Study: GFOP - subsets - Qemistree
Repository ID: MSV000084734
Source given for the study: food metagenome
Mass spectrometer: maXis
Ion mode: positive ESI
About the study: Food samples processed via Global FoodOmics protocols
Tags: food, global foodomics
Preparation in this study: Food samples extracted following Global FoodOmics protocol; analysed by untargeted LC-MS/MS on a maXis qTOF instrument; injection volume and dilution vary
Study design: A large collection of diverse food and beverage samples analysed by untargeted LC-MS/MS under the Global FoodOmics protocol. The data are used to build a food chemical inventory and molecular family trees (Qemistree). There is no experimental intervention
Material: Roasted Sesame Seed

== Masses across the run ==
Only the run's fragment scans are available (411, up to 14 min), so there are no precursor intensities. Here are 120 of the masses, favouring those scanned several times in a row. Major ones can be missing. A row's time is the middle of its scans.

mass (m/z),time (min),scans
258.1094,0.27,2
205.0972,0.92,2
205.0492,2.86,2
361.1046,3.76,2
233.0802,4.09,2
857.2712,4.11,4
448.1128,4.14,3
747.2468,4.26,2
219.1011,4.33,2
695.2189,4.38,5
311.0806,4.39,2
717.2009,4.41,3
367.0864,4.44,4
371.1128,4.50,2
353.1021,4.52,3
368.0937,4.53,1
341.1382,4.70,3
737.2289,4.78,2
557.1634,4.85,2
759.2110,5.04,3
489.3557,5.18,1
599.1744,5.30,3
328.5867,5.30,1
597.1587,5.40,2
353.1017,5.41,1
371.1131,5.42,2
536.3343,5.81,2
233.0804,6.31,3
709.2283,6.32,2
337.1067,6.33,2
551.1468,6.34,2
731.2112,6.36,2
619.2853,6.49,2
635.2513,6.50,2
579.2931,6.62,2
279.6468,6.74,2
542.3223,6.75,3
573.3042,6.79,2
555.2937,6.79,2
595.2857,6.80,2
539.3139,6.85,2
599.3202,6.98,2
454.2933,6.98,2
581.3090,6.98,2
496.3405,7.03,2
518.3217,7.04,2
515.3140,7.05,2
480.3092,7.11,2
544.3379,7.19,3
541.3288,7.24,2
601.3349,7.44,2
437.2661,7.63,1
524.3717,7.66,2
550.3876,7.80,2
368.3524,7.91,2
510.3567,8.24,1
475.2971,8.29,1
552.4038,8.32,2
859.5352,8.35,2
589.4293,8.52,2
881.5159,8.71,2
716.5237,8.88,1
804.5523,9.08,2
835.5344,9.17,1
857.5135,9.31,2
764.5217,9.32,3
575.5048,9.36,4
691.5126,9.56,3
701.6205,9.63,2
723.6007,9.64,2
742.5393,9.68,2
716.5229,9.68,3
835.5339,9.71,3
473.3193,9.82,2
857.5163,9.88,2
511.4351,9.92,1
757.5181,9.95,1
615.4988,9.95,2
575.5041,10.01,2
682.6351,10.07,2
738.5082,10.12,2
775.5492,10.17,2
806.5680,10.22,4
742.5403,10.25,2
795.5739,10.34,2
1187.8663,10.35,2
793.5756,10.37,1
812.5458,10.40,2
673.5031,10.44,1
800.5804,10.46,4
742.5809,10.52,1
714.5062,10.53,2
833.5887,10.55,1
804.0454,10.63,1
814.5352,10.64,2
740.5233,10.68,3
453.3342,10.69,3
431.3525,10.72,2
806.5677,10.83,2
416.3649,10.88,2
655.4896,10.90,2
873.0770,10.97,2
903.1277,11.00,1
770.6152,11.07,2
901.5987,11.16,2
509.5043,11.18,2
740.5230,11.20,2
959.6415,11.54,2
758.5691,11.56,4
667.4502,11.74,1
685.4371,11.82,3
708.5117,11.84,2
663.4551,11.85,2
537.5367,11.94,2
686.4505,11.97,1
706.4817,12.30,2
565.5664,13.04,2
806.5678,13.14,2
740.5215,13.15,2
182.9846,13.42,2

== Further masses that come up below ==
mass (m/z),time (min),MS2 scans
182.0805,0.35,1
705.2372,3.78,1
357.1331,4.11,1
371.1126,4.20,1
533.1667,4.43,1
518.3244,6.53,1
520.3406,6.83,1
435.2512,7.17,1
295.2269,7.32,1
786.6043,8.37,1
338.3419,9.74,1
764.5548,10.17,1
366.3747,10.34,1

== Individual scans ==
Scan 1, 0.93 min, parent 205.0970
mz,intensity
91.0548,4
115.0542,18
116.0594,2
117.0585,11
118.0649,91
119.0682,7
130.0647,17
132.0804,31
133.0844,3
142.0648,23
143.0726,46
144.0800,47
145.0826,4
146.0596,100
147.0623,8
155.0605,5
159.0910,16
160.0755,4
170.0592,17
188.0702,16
Neutral formula C11H12N2O2 ([M+H]+); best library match Tryptophan, SMILES NC(Cc1c[nH]c2ccccc12)C(=O)O.
Annotated peaks:
  91.0548: C7H7+
  115.0542: C9H7+ (C2H6N2O2 lost)
  118.0649: C8H8N+ from *c1c[nH]c2ccccc12
  130.0647: C9H8N+ indolylmethyl (quinolinium)
  132.0804: C9H10N+ from *Cc1c[nH]c2ccccc12
  142.0648: C10H8N+ (CH5NO2 lost)
  143.0726: C10H9N+•
  144.0800: C10H10N+ (CH3NO2 lost)
  146.0596: C9H8NO+ (C2H5NO lost)
  159.0910: C10H11N2+ tryptophan immonium
  170.0592: C11H8NO+ (H2O + NH3 lost)
  188.0702: C11H10NO2+ (NH3 lost)

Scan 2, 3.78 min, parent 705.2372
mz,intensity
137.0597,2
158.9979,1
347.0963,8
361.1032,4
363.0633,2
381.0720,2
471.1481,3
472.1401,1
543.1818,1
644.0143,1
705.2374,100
[M+Na]+ of C32H42O16; a weak lead is COc1cc(C2OCC3C(c4ccc(OC5OC(COC6OC(CO)C(O)C(O)C6O)C(O)C(O)C5O)c(OC)c4)OCC23)ccc1O or something close to it. Confidence 0.52.
Annotated peaks:
  137.0597: C8H9O2+
  361.1032: C20H18NaO5+
  543.1818: C26H32NaO11+
  705.2374: precursor

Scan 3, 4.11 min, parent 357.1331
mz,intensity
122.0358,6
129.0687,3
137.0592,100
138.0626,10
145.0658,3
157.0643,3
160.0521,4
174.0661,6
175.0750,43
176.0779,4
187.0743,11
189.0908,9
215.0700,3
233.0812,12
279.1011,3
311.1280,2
Tentatively Conidendrin, COc1cc(C2c3cc(O)c(OC)cc3CC3C(=O)OCC32)ccc1O (C20H20O6, [M+H]+). Confidence 0.66.
Ranked candidates:
  Conidendrin, COc1cc(C2c3cc(O)c(OC)cc3CC3C(=O)OCC32)ccc1O as [M+H]+, p=0.66
  Nortrachelogenin, COc1cc(CC2COC(=O)C2(O)Cc2ccc(O)c(OC)c2)ccc1O as [M+H-H2O]+, p=0.07
  none of these, p=0.27
Annotated peaks:
  137.0592: C8H9O2+
  175.0750: C11H11O2+
  187.0743: C12H11O2+
  189.0908: C12H13O2+
  233.0812: C13H13O4+

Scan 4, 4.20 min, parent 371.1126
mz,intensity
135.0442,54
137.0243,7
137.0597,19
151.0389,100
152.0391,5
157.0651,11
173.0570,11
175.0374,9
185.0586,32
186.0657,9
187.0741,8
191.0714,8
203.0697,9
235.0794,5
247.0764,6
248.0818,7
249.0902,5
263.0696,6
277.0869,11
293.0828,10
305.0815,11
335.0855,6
[M+H]+ of C20H18O7; a weak lead is Oc1c(C2OCC3C(c4ccc5c(c4)OCO5)OCC23)ccc2c1OCO2 or something close to it. Confidence 0.50.
Annotated peaks:
  135.0442: C8H7O2+
  137.0597: C8H9O2+
  151.0389: C8H7O3+
  157.0651: C11H9O+
  185.0586: C12H9O2+
  187.0741: C12H11O2+
  203.0697: C12H11O3+
  247.0764: C17H11O2+
  249.0902: C17H13O2+
  263.0696: C17H11O3+
  277.0869: C18H13O3+ (C2H6O4 lost)
  305.0815: C19H13O4+

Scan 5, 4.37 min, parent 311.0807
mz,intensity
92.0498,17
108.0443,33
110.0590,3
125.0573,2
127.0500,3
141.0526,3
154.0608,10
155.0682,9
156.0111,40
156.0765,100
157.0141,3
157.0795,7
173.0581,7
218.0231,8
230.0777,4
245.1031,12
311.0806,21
Likely Sulfadimethoxine, COc1cc(NS(=O)(=O)c2ccc(N)cc2)nc(OC)n1 (C12H14N4O4S, [M+H]+). Confidence 0.79.
Ranked candidates for C12H14N4O4S [M+H]+:
  Sulfadimethoxine, COc1cc(NS(=O)(=O)c2ccc(N)cc2)nc(OC)n1, p=0.79
  sulphamoprine, COc1cc(OC)nc(NS(=O)(=O)c2ccc(N)cc2)n1, p=0.09
  Sulfadoxine, COc1ncnc(NS(=O)(=O)c2ccc(N)cc2)c1OC, p=0.05
  none of these, p=0.07
Annotated peaks:
  92.0498: C6H6N+ from *c1ccc(N)cc1
  108.0443: C6H6NO+
  154.0608: C6H8N3O2+ from *Nc1cc(OC)nc(OC)n1
  156.0111: C6H6NO2S+ from *S(=O)(=O)c1ccc(N)cc1
  156.0765: C6H10N3O2+ from *Nc1cc(OC)nc(OC)n1
  218.0231: C6H8N3O4S+ from *S(=O)(=O)Nc1cc(OC)nc(OC)n1
  245.1031: C12H13N4O2+ (H2O2S lost)
  311.0806: precursor

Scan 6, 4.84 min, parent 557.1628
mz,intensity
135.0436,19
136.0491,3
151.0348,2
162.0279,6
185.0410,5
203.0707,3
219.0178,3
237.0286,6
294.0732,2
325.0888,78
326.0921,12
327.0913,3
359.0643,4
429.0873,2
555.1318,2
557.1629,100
[M+Na]+ of C26H30O12; a weak lead is COc1cc(OC2OCC3C(c4ccc5c(c4)OCO5)OCC23)ccc1OC1OC(CO)C(O)C(O)C1O or something close to it. Confidence 0.68.
Annotated peaks:
  135.0436: C8H7O2+
  185.0410: C6H10NaO5+
  325.0888: C13H18NaO8+
  557.1629: precursor

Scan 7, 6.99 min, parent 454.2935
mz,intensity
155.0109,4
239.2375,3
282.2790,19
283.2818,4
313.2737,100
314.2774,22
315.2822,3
LPE 16:0, C21H44NO7P, [M+H]+; lysophosphatidylethanolamine by its class-specific fragments.
Annotated peaks:
  155.0109: C3H8O5P+
  282.2790: C18H36NO+
  313.2737: C19H37O3+

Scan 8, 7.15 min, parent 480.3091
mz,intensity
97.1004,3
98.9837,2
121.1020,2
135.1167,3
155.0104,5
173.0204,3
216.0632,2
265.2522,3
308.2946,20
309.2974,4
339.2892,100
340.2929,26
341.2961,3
Fragments are those of a lysophosphatidylethanolamine. Mass fits LPE 18:1, C23H46NO7P, as [M+H]+.
Annotated peaks:
  155.0104: C3H8O5P+
  308.2946: C20H38NO+
  339.2892: C21H39O3+

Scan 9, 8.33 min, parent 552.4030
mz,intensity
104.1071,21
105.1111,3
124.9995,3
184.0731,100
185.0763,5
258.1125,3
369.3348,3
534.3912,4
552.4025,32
Level 3: LPC 20:0 | C28H58NO7P | [M+H]+.
Annotated peaks:
  104.1071: C5H14NO+
  184.0731: C5H15NO4P+
  552.4025: precursor

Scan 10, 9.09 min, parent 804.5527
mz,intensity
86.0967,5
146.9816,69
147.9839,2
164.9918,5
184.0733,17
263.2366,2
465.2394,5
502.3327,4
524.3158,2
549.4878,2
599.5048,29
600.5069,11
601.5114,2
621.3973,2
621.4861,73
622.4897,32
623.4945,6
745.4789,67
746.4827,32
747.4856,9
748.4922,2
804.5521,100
Tentatively the lipid PC 36:4 (C44H80NO8P, [M+Na]+). Confidence 0.60.
Annotated peaks:
  86.0967: C5H12N+
  146.9816: C2H5NaO4P+
  164.9918: C2H7NaO5P+
  599.5048: C39H67O4+
  745.4789: C41H71NaO8P+ (C3H9N lost)
  804.5521: precursor

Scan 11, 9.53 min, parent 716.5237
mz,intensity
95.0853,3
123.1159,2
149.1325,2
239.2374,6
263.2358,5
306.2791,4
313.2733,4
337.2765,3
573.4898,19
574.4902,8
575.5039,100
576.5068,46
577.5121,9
PE 34:2, C39H74NO8P, [M+H]+; phosphatidylethanolamine by its class-specific fragments. Sum composition; the individual chains are not resolved.
Annotated peaks:
  239.2374: C16H31O+
  263.2358: C18H31O+
  306.2791: C20H36NO+
  573.4898: C37H65O4+
  575.5039: C37H67O4+

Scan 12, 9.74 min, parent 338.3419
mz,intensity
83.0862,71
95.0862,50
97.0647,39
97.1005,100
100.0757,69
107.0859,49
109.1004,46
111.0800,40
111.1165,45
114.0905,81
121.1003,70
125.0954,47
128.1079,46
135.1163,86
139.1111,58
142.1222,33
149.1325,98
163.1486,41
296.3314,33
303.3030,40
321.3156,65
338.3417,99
Tentatively the lipid FA 22:1 amide (C22H43NO, [M+H]+). Confidence 0.98.
Annotated peaks:
  83.0862: C6H11+
  95.0862: C7H11+
  97.0647: C6H9O+
  97.1005: C7H13+
  100.0757: C5H10NO+
  107.0859: C8H11+
  109.1004: C8H13+
  111.0800: C7H11O+
  111.1165: C8H15+
  114.0905: C6H12NO+
  121.1003: C9H13+
  125.0954: C8H13O+
  128.1079: C7H14NO+
  135.1163: C10H15+
  139.1111: C9H15O+
  142.1222: C8H16NO+
  149.1325: C11H17+
  163.1486: C12H19+
  296.3314: C20H42N+ (C2H2O lost)
  303.3030: C22H39+ (H2O + NH3 lost)
  321.3156: C22H41O+ (NH3 lost)
  338.3417: precursor

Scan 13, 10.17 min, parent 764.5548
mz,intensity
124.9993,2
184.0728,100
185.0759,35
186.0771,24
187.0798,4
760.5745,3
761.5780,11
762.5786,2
Level 3: PC O-36:6 | C44H78NO7P | [M+H]+.
Annotated peaks:
  184.0728: C5H15NO4P+

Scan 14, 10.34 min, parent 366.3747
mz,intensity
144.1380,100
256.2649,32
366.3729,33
Likely the lipid FA 24:1 amide (C24H47NO, [M+H]+). A better scan would help confirm this. Confidence 0.73.
Annotated peaks:
  144.1380: C8H18NO+
  366.3729: precursor

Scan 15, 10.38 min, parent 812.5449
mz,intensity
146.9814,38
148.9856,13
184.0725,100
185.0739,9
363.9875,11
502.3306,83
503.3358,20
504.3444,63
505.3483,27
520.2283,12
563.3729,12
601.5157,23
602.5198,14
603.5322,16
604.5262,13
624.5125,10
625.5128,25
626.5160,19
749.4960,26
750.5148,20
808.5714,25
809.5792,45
Likely the lipid PC 36:5;O2 (C44H78NO10P, [M+H]+). Confidence 0.76.
Annotated peaks:
  184.0725: C5H15NO4P+
  502.3306: C26H49NO6P+
  504.3444: C26H51NO6P+
  520.2283: C23H39NO10P+
  601.5157: C39H69O4+
  603.5322: C39H71O4+
  624.5125: C37H71NO4P+
  626.5160: C40H68NO4+
  749.4960: C42H72NO8P+•

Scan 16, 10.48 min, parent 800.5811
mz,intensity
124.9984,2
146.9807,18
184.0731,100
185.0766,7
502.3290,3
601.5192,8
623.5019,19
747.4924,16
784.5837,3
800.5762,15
Lipid PC 36:3;O (C44H82NO9P, [M+H]+); chains and positions are not fixed. Confidence 0.90.
Annotated peaks:
  146.9807: C3HNO6+•
  184.0731: C5H15NO4P+
  601.5192: C39H69O4+
  800.5762: precursor

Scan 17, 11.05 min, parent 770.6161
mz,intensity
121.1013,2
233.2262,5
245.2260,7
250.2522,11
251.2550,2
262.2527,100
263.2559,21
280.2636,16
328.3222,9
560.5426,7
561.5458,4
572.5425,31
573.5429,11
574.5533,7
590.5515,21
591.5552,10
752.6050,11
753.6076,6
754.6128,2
Lipid HexCer 38:2;O3 (C44H83NO9, [M+H]+); chains and positions are not fixed. Confidence 0.99.
Annotated peaks:
  233.2262: C17H29+
  245.2260: C18H29+
  250.2522: C17H32N+
  262.2527: C18H32N+
  280.2636: C18H34NO+
  328.3222: C20H42NO2+
  560.5426: C37H70NO2+
  572.5425: C38H70NO2+
  574.5533: C38H72NO2+
  590.5515: C38H72NO3+
  752.6050: C44H82NO8+ (H2O lost)

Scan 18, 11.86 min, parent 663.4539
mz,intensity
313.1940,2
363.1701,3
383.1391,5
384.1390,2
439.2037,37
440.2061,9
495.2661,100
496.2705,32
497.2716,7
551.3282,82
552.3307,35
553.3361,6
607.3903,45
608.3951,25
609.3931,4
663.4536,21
Putatively Tris(2,4-di-tert-butylphenyl)phosphate (C42H63O4P, [M+H]+): CC(C)(C)c1ccc(OP(=O)(Oc2ccc(C(C)(C)C)cc2C(C)(C)C)Oc2ccc(C(C)(C)C)cc2C(C)(C)C)c(C(C)(C)C)c1.
Annotated peaks:
  383.1391: C22H24O4P+
  439.2037: C26H32O4P+
  495.2661: C30H40O4P+
  551.3282: C34H48O4P+
  607.3903: C38H56O4P+ (C4H8 lost)
  608.3951: C38H57O4P+•
  663.4536: precursor

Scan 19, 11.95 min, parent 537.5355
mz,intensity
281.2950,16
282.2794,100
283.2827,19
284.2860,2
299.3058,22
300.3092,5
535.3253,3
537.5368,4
[M+H]+ of C34H68N2O2; a weak lead is N-[2-(hexadecanoylamino)ethyl]hexadecanamide, CCCCCCCCCCCCCCCC(=O)NCCNC(=O)CCCCCCCCCCCCCCC or something close to it. Confidence 0.68.
Annotated peaks:
  281.2950: C18H37N2+
  282.2794: C18H36NO+
  299.3058: C18H39N2O+
  537.5368: precursor

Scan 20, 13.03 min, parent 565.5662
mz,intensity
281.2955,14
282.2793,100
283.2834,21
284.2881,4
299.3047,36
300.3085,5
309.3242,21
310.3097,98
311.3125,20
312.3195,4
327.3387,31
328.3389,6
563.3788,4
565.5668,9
[M+H]+ of C36H72N2O2; a weak lead is N-[2-(hexadecanoylamino)ethyl]octadecanamide, CCCCCCCCCCCCCCCCCC(=O)NCCNC(=O)CCCCCCCCCCCCCCC or something close to it. Confidence 0.64.
Annotated peaks:
  281.2955: C18H37N2+
  282.2793: C18H36NO+
  299.3047: C18H39N2O+
  309.3242: C20H41N2+
  310.3097: C20H40NO+
  327.3387: C20H43N2O+
  565.5668: precursor

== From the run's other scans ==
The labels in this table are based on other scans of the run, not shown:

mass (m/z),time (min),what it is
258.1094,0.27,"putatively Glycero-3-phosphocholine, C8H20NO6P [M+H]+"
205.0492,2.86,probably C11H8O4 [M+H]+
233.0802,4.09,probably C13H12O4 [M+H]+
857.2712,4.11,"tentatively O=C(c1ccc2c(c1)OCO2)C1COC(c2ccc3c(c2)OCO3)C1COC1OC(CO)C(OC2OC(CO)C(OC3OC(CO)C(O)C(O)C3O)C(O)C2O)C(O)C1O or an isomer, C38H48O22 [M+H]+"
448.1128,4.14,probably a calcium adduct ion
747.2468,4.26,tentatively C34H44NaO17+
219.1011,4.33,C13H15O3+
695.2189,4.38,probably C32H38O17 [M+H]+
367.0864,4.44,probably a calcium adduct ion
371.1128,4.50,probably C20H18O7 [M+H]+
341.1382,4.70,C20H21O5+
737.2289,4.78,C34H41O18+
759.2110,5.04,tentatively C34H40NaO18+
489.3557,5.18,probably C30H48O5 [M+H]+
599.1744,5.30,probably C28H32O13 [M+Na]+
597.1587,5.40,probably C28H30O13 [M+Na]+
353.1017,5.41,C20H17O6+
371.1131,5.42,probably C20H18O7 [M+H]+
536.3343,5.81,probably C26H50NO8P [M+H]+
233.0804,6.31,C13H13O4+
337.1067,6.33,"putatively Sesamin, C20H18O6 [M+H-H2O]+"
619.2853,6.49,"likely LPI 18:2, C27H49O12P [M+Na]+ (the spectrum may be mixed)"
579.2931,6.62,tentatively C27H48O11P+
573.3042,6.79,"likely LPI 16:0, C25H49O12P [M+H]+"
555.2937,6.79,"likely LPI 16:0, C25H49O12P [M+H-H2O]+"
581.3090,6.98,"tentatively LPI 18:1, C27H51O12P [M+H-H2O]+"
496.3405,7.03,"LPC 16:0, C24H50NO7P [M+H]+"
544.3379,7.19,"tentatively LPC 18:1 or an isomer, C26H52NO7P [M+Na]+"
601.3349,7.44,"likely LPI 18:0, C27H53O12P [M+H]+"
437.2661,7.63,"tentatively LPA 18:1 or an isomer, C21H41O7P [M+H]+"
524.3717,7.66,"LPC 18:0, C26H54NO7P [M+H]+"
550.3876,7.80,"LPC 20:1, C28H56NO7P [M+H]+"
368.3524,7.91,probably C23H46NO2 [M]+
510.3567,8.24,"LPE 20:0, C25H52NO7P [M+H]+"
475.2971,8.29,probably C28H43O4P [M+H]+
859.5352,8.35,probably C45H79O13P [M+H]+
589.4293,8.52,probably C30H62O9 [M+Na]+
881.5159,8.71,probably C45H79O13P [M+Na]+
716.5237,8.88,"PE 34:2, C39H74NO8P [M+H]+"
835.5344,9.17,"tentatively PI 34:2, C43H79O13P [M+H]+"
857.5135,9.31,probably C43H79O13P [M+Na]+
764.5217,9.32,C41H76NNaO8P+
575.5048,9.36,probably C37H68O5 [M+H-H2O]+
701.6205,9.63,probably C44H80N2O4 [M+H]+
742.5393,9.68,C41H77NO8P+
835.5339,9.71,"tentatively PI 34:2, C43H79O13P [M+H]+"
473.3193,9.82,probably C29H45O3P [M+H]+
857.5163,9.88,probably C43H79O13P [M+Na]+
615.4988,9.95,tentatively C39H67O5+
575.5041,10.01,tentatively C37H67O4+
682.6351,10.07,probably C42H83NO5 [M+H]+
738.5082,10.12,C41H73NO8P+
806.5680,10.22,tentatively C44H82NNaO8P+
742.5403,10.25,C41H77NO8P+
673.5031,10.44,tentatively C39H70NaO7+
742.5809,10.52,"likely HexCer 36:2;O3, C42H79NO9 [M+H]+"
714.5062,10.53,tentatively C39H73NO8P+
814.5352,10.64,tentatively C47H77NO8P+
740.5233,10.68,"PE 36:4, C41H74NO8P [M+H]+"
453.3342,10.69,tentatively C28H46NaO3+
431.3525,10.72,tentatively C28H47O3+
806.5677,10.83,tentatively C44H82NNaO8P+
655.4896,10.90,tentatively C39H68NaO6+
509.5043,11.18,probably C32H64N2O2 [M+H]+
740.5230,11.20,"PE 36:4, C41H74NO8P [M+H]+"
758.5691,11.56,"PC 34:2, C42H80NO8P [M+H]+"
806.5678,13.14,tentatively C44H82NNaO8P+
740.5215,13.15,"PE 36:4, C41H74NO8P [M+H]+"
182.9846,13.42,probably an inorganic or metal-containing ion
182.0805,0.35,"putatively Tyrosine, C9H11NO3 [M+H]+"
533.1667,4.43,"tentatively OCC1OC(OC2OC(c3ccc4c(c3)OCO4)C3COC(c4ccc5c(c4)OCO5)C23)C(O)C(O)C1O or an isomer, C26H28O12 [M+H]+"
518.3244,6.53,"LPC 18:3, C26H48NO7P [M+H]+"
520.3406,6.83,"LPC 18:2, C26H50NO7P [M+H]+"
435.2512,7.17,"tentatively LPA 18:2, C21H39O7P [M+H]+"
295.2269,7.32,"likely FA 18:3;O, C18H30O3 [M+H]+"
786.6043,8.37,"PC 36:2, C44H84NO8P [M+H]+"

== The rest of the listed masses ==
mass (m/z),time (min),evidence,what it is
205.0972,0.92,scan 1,"putatively Tryptophan, C11H12N2O2 [M+H]+"
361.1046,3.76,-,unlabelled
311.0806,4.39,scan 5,"likely Sulfadimethoxine, C12H14N4O4S [M+H]+, often an added standard"
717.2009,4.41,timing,probably [M+Na]+ of the molecule that gives 695.2189 (C32H38O17)
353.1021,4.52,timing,probably [M+H-H2O]+ of the molecule that gives 371.1128 (C20H18O7)
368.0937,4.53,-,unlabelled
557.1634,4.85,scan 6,"tentatively COc1cc(OC2OCC3C(c4ccc5c(c4)OCO5)OCC23)ccc1OC1OC(CO)C(O)C(O)C1O or an isomer, C26H30O12 [M+Na]+"
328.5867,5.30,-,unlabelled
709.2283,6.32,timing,probably [2M+H]+ of the molecule that gives 337.1067 (putatively Sesamin)
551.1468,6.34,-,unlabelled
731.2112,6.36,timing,probably [2M+Na]+ of the molecule that gives 337.1067 (putatively Sesamin)
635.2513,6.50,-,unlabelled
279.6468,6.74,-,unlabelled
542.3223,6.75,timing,probably [M+Na]+ of the molecule that gives 520.3406 (LPC 18:2)
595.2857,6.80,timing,probably [M+Na]+ of the molecule that gives 573.3042 (likely LPI 16:0)
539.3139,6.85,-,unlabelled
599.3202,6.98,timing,probably [M+H]+ of the molecule that gives 581.3090 (tentatively LPI 18:1)
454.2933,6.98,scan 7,"LPE 16:0, C21H44NO7P [M+H]+"
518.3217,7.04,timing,probably [M+Na]+ of the molecule that gives 496.3405 (LPC 16:0)
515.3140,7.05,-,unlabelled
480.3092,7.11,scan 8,"LPE 18:1, C23H46NO7P [M+H]+"
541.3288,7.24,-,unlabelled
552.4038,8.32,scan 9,"LPC 20:0, C28H58NO7P [M+H]+"
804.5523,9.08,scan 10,"tentatively PC 36:4, C44H80NO8P [M+Na]+"
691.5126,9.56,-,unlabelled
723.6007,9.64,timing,probably [M+Na]+ of the molecule that gives 701.6205 (C44H80N2O4)
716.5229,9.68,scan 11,"PE 34:2, C39H74NO8P [M+H]+"
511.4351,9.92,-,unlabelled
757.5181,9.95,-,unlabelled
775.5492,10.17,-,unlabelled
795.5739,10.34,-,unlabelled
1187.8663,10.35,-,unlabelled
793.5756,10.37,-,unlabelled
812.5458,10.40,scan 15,"likely PC 36:5;O2, C44H78NO10P [M+H]+"
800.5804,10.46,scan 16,"PC 36:3;O, C44H82NO9P [M+H]+"
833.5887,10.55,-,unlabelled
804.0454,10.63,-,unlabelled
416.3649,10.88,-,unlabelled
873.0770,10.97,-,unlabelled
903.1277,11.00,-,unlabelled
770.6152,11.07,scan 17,"HexCer 38:2;O3, C44H83NO9 [M+H]+"
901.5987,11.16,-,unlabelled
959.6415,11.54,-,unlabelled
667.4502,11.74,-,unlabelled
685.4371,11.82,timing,"probably [M+Na]+ of the molecule that gives 663.4551 (putatively Tris(2,4-di-tert-butylphenyl)phosphate), usually a lab contaminant"
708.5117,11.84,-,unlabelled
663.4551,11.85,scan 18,"putatively Tris(2,4-di-tert-butylphenyl)phosphate, C42H63O4P [M+H]+, usually a lab contaminant"
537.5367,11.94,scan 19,"tentatively N-[2-(hexadecanoylamino)ethyl]hexadecanamide or an isomer, C34H68N2O2 [M+H]+, usually a lab contaminant"
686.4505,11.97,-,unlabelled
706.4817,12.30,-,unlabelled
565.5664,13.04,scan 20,"tentatively N-[2-(hexadecanoylamino)ethyl]octadecanamide or an isomer, C36H72N2O2 [M+H]+, usually a lab contaminant"
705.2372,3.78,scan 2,"tentatively COc1cc(C2OCC3C(c4ccc(OC5OC(COC6OC(CO)C(O)C(O)C6O)C(O)C(O)C5O)c(OC)c4)OCC23)ccc1O or an isomer, C32H42O16 [M+Na]+"
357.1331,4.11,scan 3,"tentatively Conidendrin, C20H20O6 [M+H]+"
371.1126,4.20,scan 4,"tentatively Oc1c(C2OCC3C(c4ccc5c(c4)OCO5)OCC23)ccc2c1OCO2 or an isomer, C20H18O7 [M+H]+"
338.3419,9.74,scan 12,"tentatively FA 22:1 amide, C22H43NO [M+H]+, usually a lab contaminant"
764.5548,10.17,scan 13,"PC O-36:6, C44H78NO7P [M+H]+"
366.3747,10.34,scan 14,"likely FA 24:1 amide, C24H47NO [M+H]+, usually a lab contaminant"

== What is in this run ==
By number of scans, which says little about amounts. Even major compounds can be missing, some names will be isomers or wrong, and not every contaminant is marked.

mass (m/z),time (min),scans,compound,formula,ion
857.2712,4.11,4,tentatively O=C(c1ccc2c(c1)OCO2)C1COC(c2ccc3c(c2)OCO3)C1COC1OC(CO)C(OC2OC(CO)C(OC3OC(CO)C(O)C(O)C3O)C(O)C2O)C(O)C1O or an isomer,C38H48O22,[M+H]+
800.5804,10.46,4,PC 36:3;O,C44H82NO9P,[M+H]+
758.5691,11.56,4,PC 34:2,C42H80NO8P,[M+H]+
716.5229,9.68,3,PE 34:2,C39H74NO8P,[M+H]+
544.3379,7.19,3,tentatively LPC 18:1 or an isomer,C26H52NO7P,[M+Na]+
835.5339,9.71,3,tentatively PI 34:2,C43H79O13P,[M+H]+
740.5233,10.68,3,PE 36:4,C41H74NO8P,[M+H]+
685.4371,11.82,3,"putatively Tris(2,4-di-tert-butylphenyl)phosphate, usually a lab contaminant",C42H63O4P,probably [M+Na]+
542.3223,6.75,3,LPC 18:2,C26H50NO7P,probably [M+Na]+
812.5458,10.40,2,likely PC 36:5;O2,C44H78NO10P,[M+H]+
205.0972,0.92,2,putatively Tryptophan,C11H12N2O2,[M+H]+
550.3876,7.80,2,LPC 20:1,C28H56NO7P,[M+H]+
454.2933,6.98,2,LPE 16:0,C21H44NO7P,[M+H]+
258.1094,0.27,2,putatively Glycero-3-phosphocholine,C8H20NO6P,[M+H]+
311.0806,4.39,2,"likely Sulfadimethoxine, often an added standard",C12H14N4O4S,[M+H]+
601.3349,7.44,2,likely LPI 18:0,C27H53O12P,[M+H]+
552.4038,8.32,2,LPC 20:0,C28H58NO7P,[M+H]+
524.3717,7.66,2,LPC 18:0,C26H54NO7P,[M+H]+
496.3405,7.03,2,LPC 16:0,C24H50NO7P,[M+H]+
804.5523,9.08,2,tentatively PC 36:4,C44H80NO8P,[M+Na]+
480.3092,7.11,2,LPE 18:1,C23H46NO7P,[M+H]+
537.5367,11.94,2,"tentatively N-[2-(hexadecanoylamino)ethyl]hexadecanamide or an isomer, usually a lab contaminant",C34H68N2O2,[M+H]+
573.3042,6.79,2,likely LPI 16:0,C25H49O12P,[M+H]+
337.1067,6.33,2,putatively Sesamin,C20H18O6,[M+H-H2O]+
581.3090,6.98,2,tentatively LPI 18:1,C27H51O12P,[M+H-H2O]+
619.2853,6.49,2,likely LPI 18:2 (the spectrum may be mixed),C27H49O12P,[M+Na]+
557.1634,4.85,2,tentatively COc1cc(OC2OCC3C(c4ccc5c(c4)OCO5)OCC23)ccc1OC1OC(CO)C(O)C(O)C1O or an isomer,C26H30O12,[M+Na]+
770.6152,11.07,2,HexCer 38:2;O3,C44H83NO9,[M+H]+
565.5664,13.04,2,"tentatively N-[2-(hexadecanoylamino)ethyl]octadecanamide or an isomer, usually a lab contaminant",C36H72N2O2,[M+H]+
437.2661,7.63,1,tentatively LPA 18:1 or an isomer,C21H41O7P,[M+H]+
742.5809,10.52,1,likely HexCer 36:2;O3,C42H79NO9,[M+H]+
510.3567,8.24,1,LPE 20:0,C25H52NO7P,[M+H]+
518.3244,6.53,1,LPC 18:3,C26H48NO7P,[M+H]+
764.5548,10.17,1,PC O-36:6,C44H78NO7P,[M+H]+
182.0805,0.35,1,putatively Tyrosine,C9H11NO3,[M+H]+
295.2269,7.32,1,likely FA 18:3;O,C18H30O3,[M+H]+
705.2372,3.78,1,tentatively COc1cc(C2OCC3C(c4ccc(OC5OC(COC6OC(CO)C(O)C(O)C6O)C(O)C(O)C5O)c(OC)c4)OCC23)ccc1O or an isomer,C32H42O16,[M+Na]+
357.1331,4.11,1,tentatively Conidendrin,C20H20O6,[M+H]+
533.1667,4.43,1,tentatively OCC1OC(OC2OC(c3ccc4c(c3)OCO4)C3COC(c4ccc5c(c4)OCO5)C23)C(O)C(O)C1O or an isomer,C26H28O12,[M+H]+
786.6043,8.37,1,PC 36:2,C44H84NO8P,[M+H]+
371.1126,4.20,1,tentatively Oc1c(C2OCC3C(c4ccc5c(c4)OCO5)OCC23)ccc2c1OCO2 or an isomer,C20H18O7,[M+H]+
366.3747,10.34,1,"likely FA 24:1 amide, usually a lab contaminant",C24H47NO,[M+H]+
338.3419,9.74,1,"tentatively FA 22:1 amide, usually a lab contaminant",C22H43NO,[M+H]+
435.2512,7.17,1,tentatively LPA 18:2,C21H39O7P,[M+H]+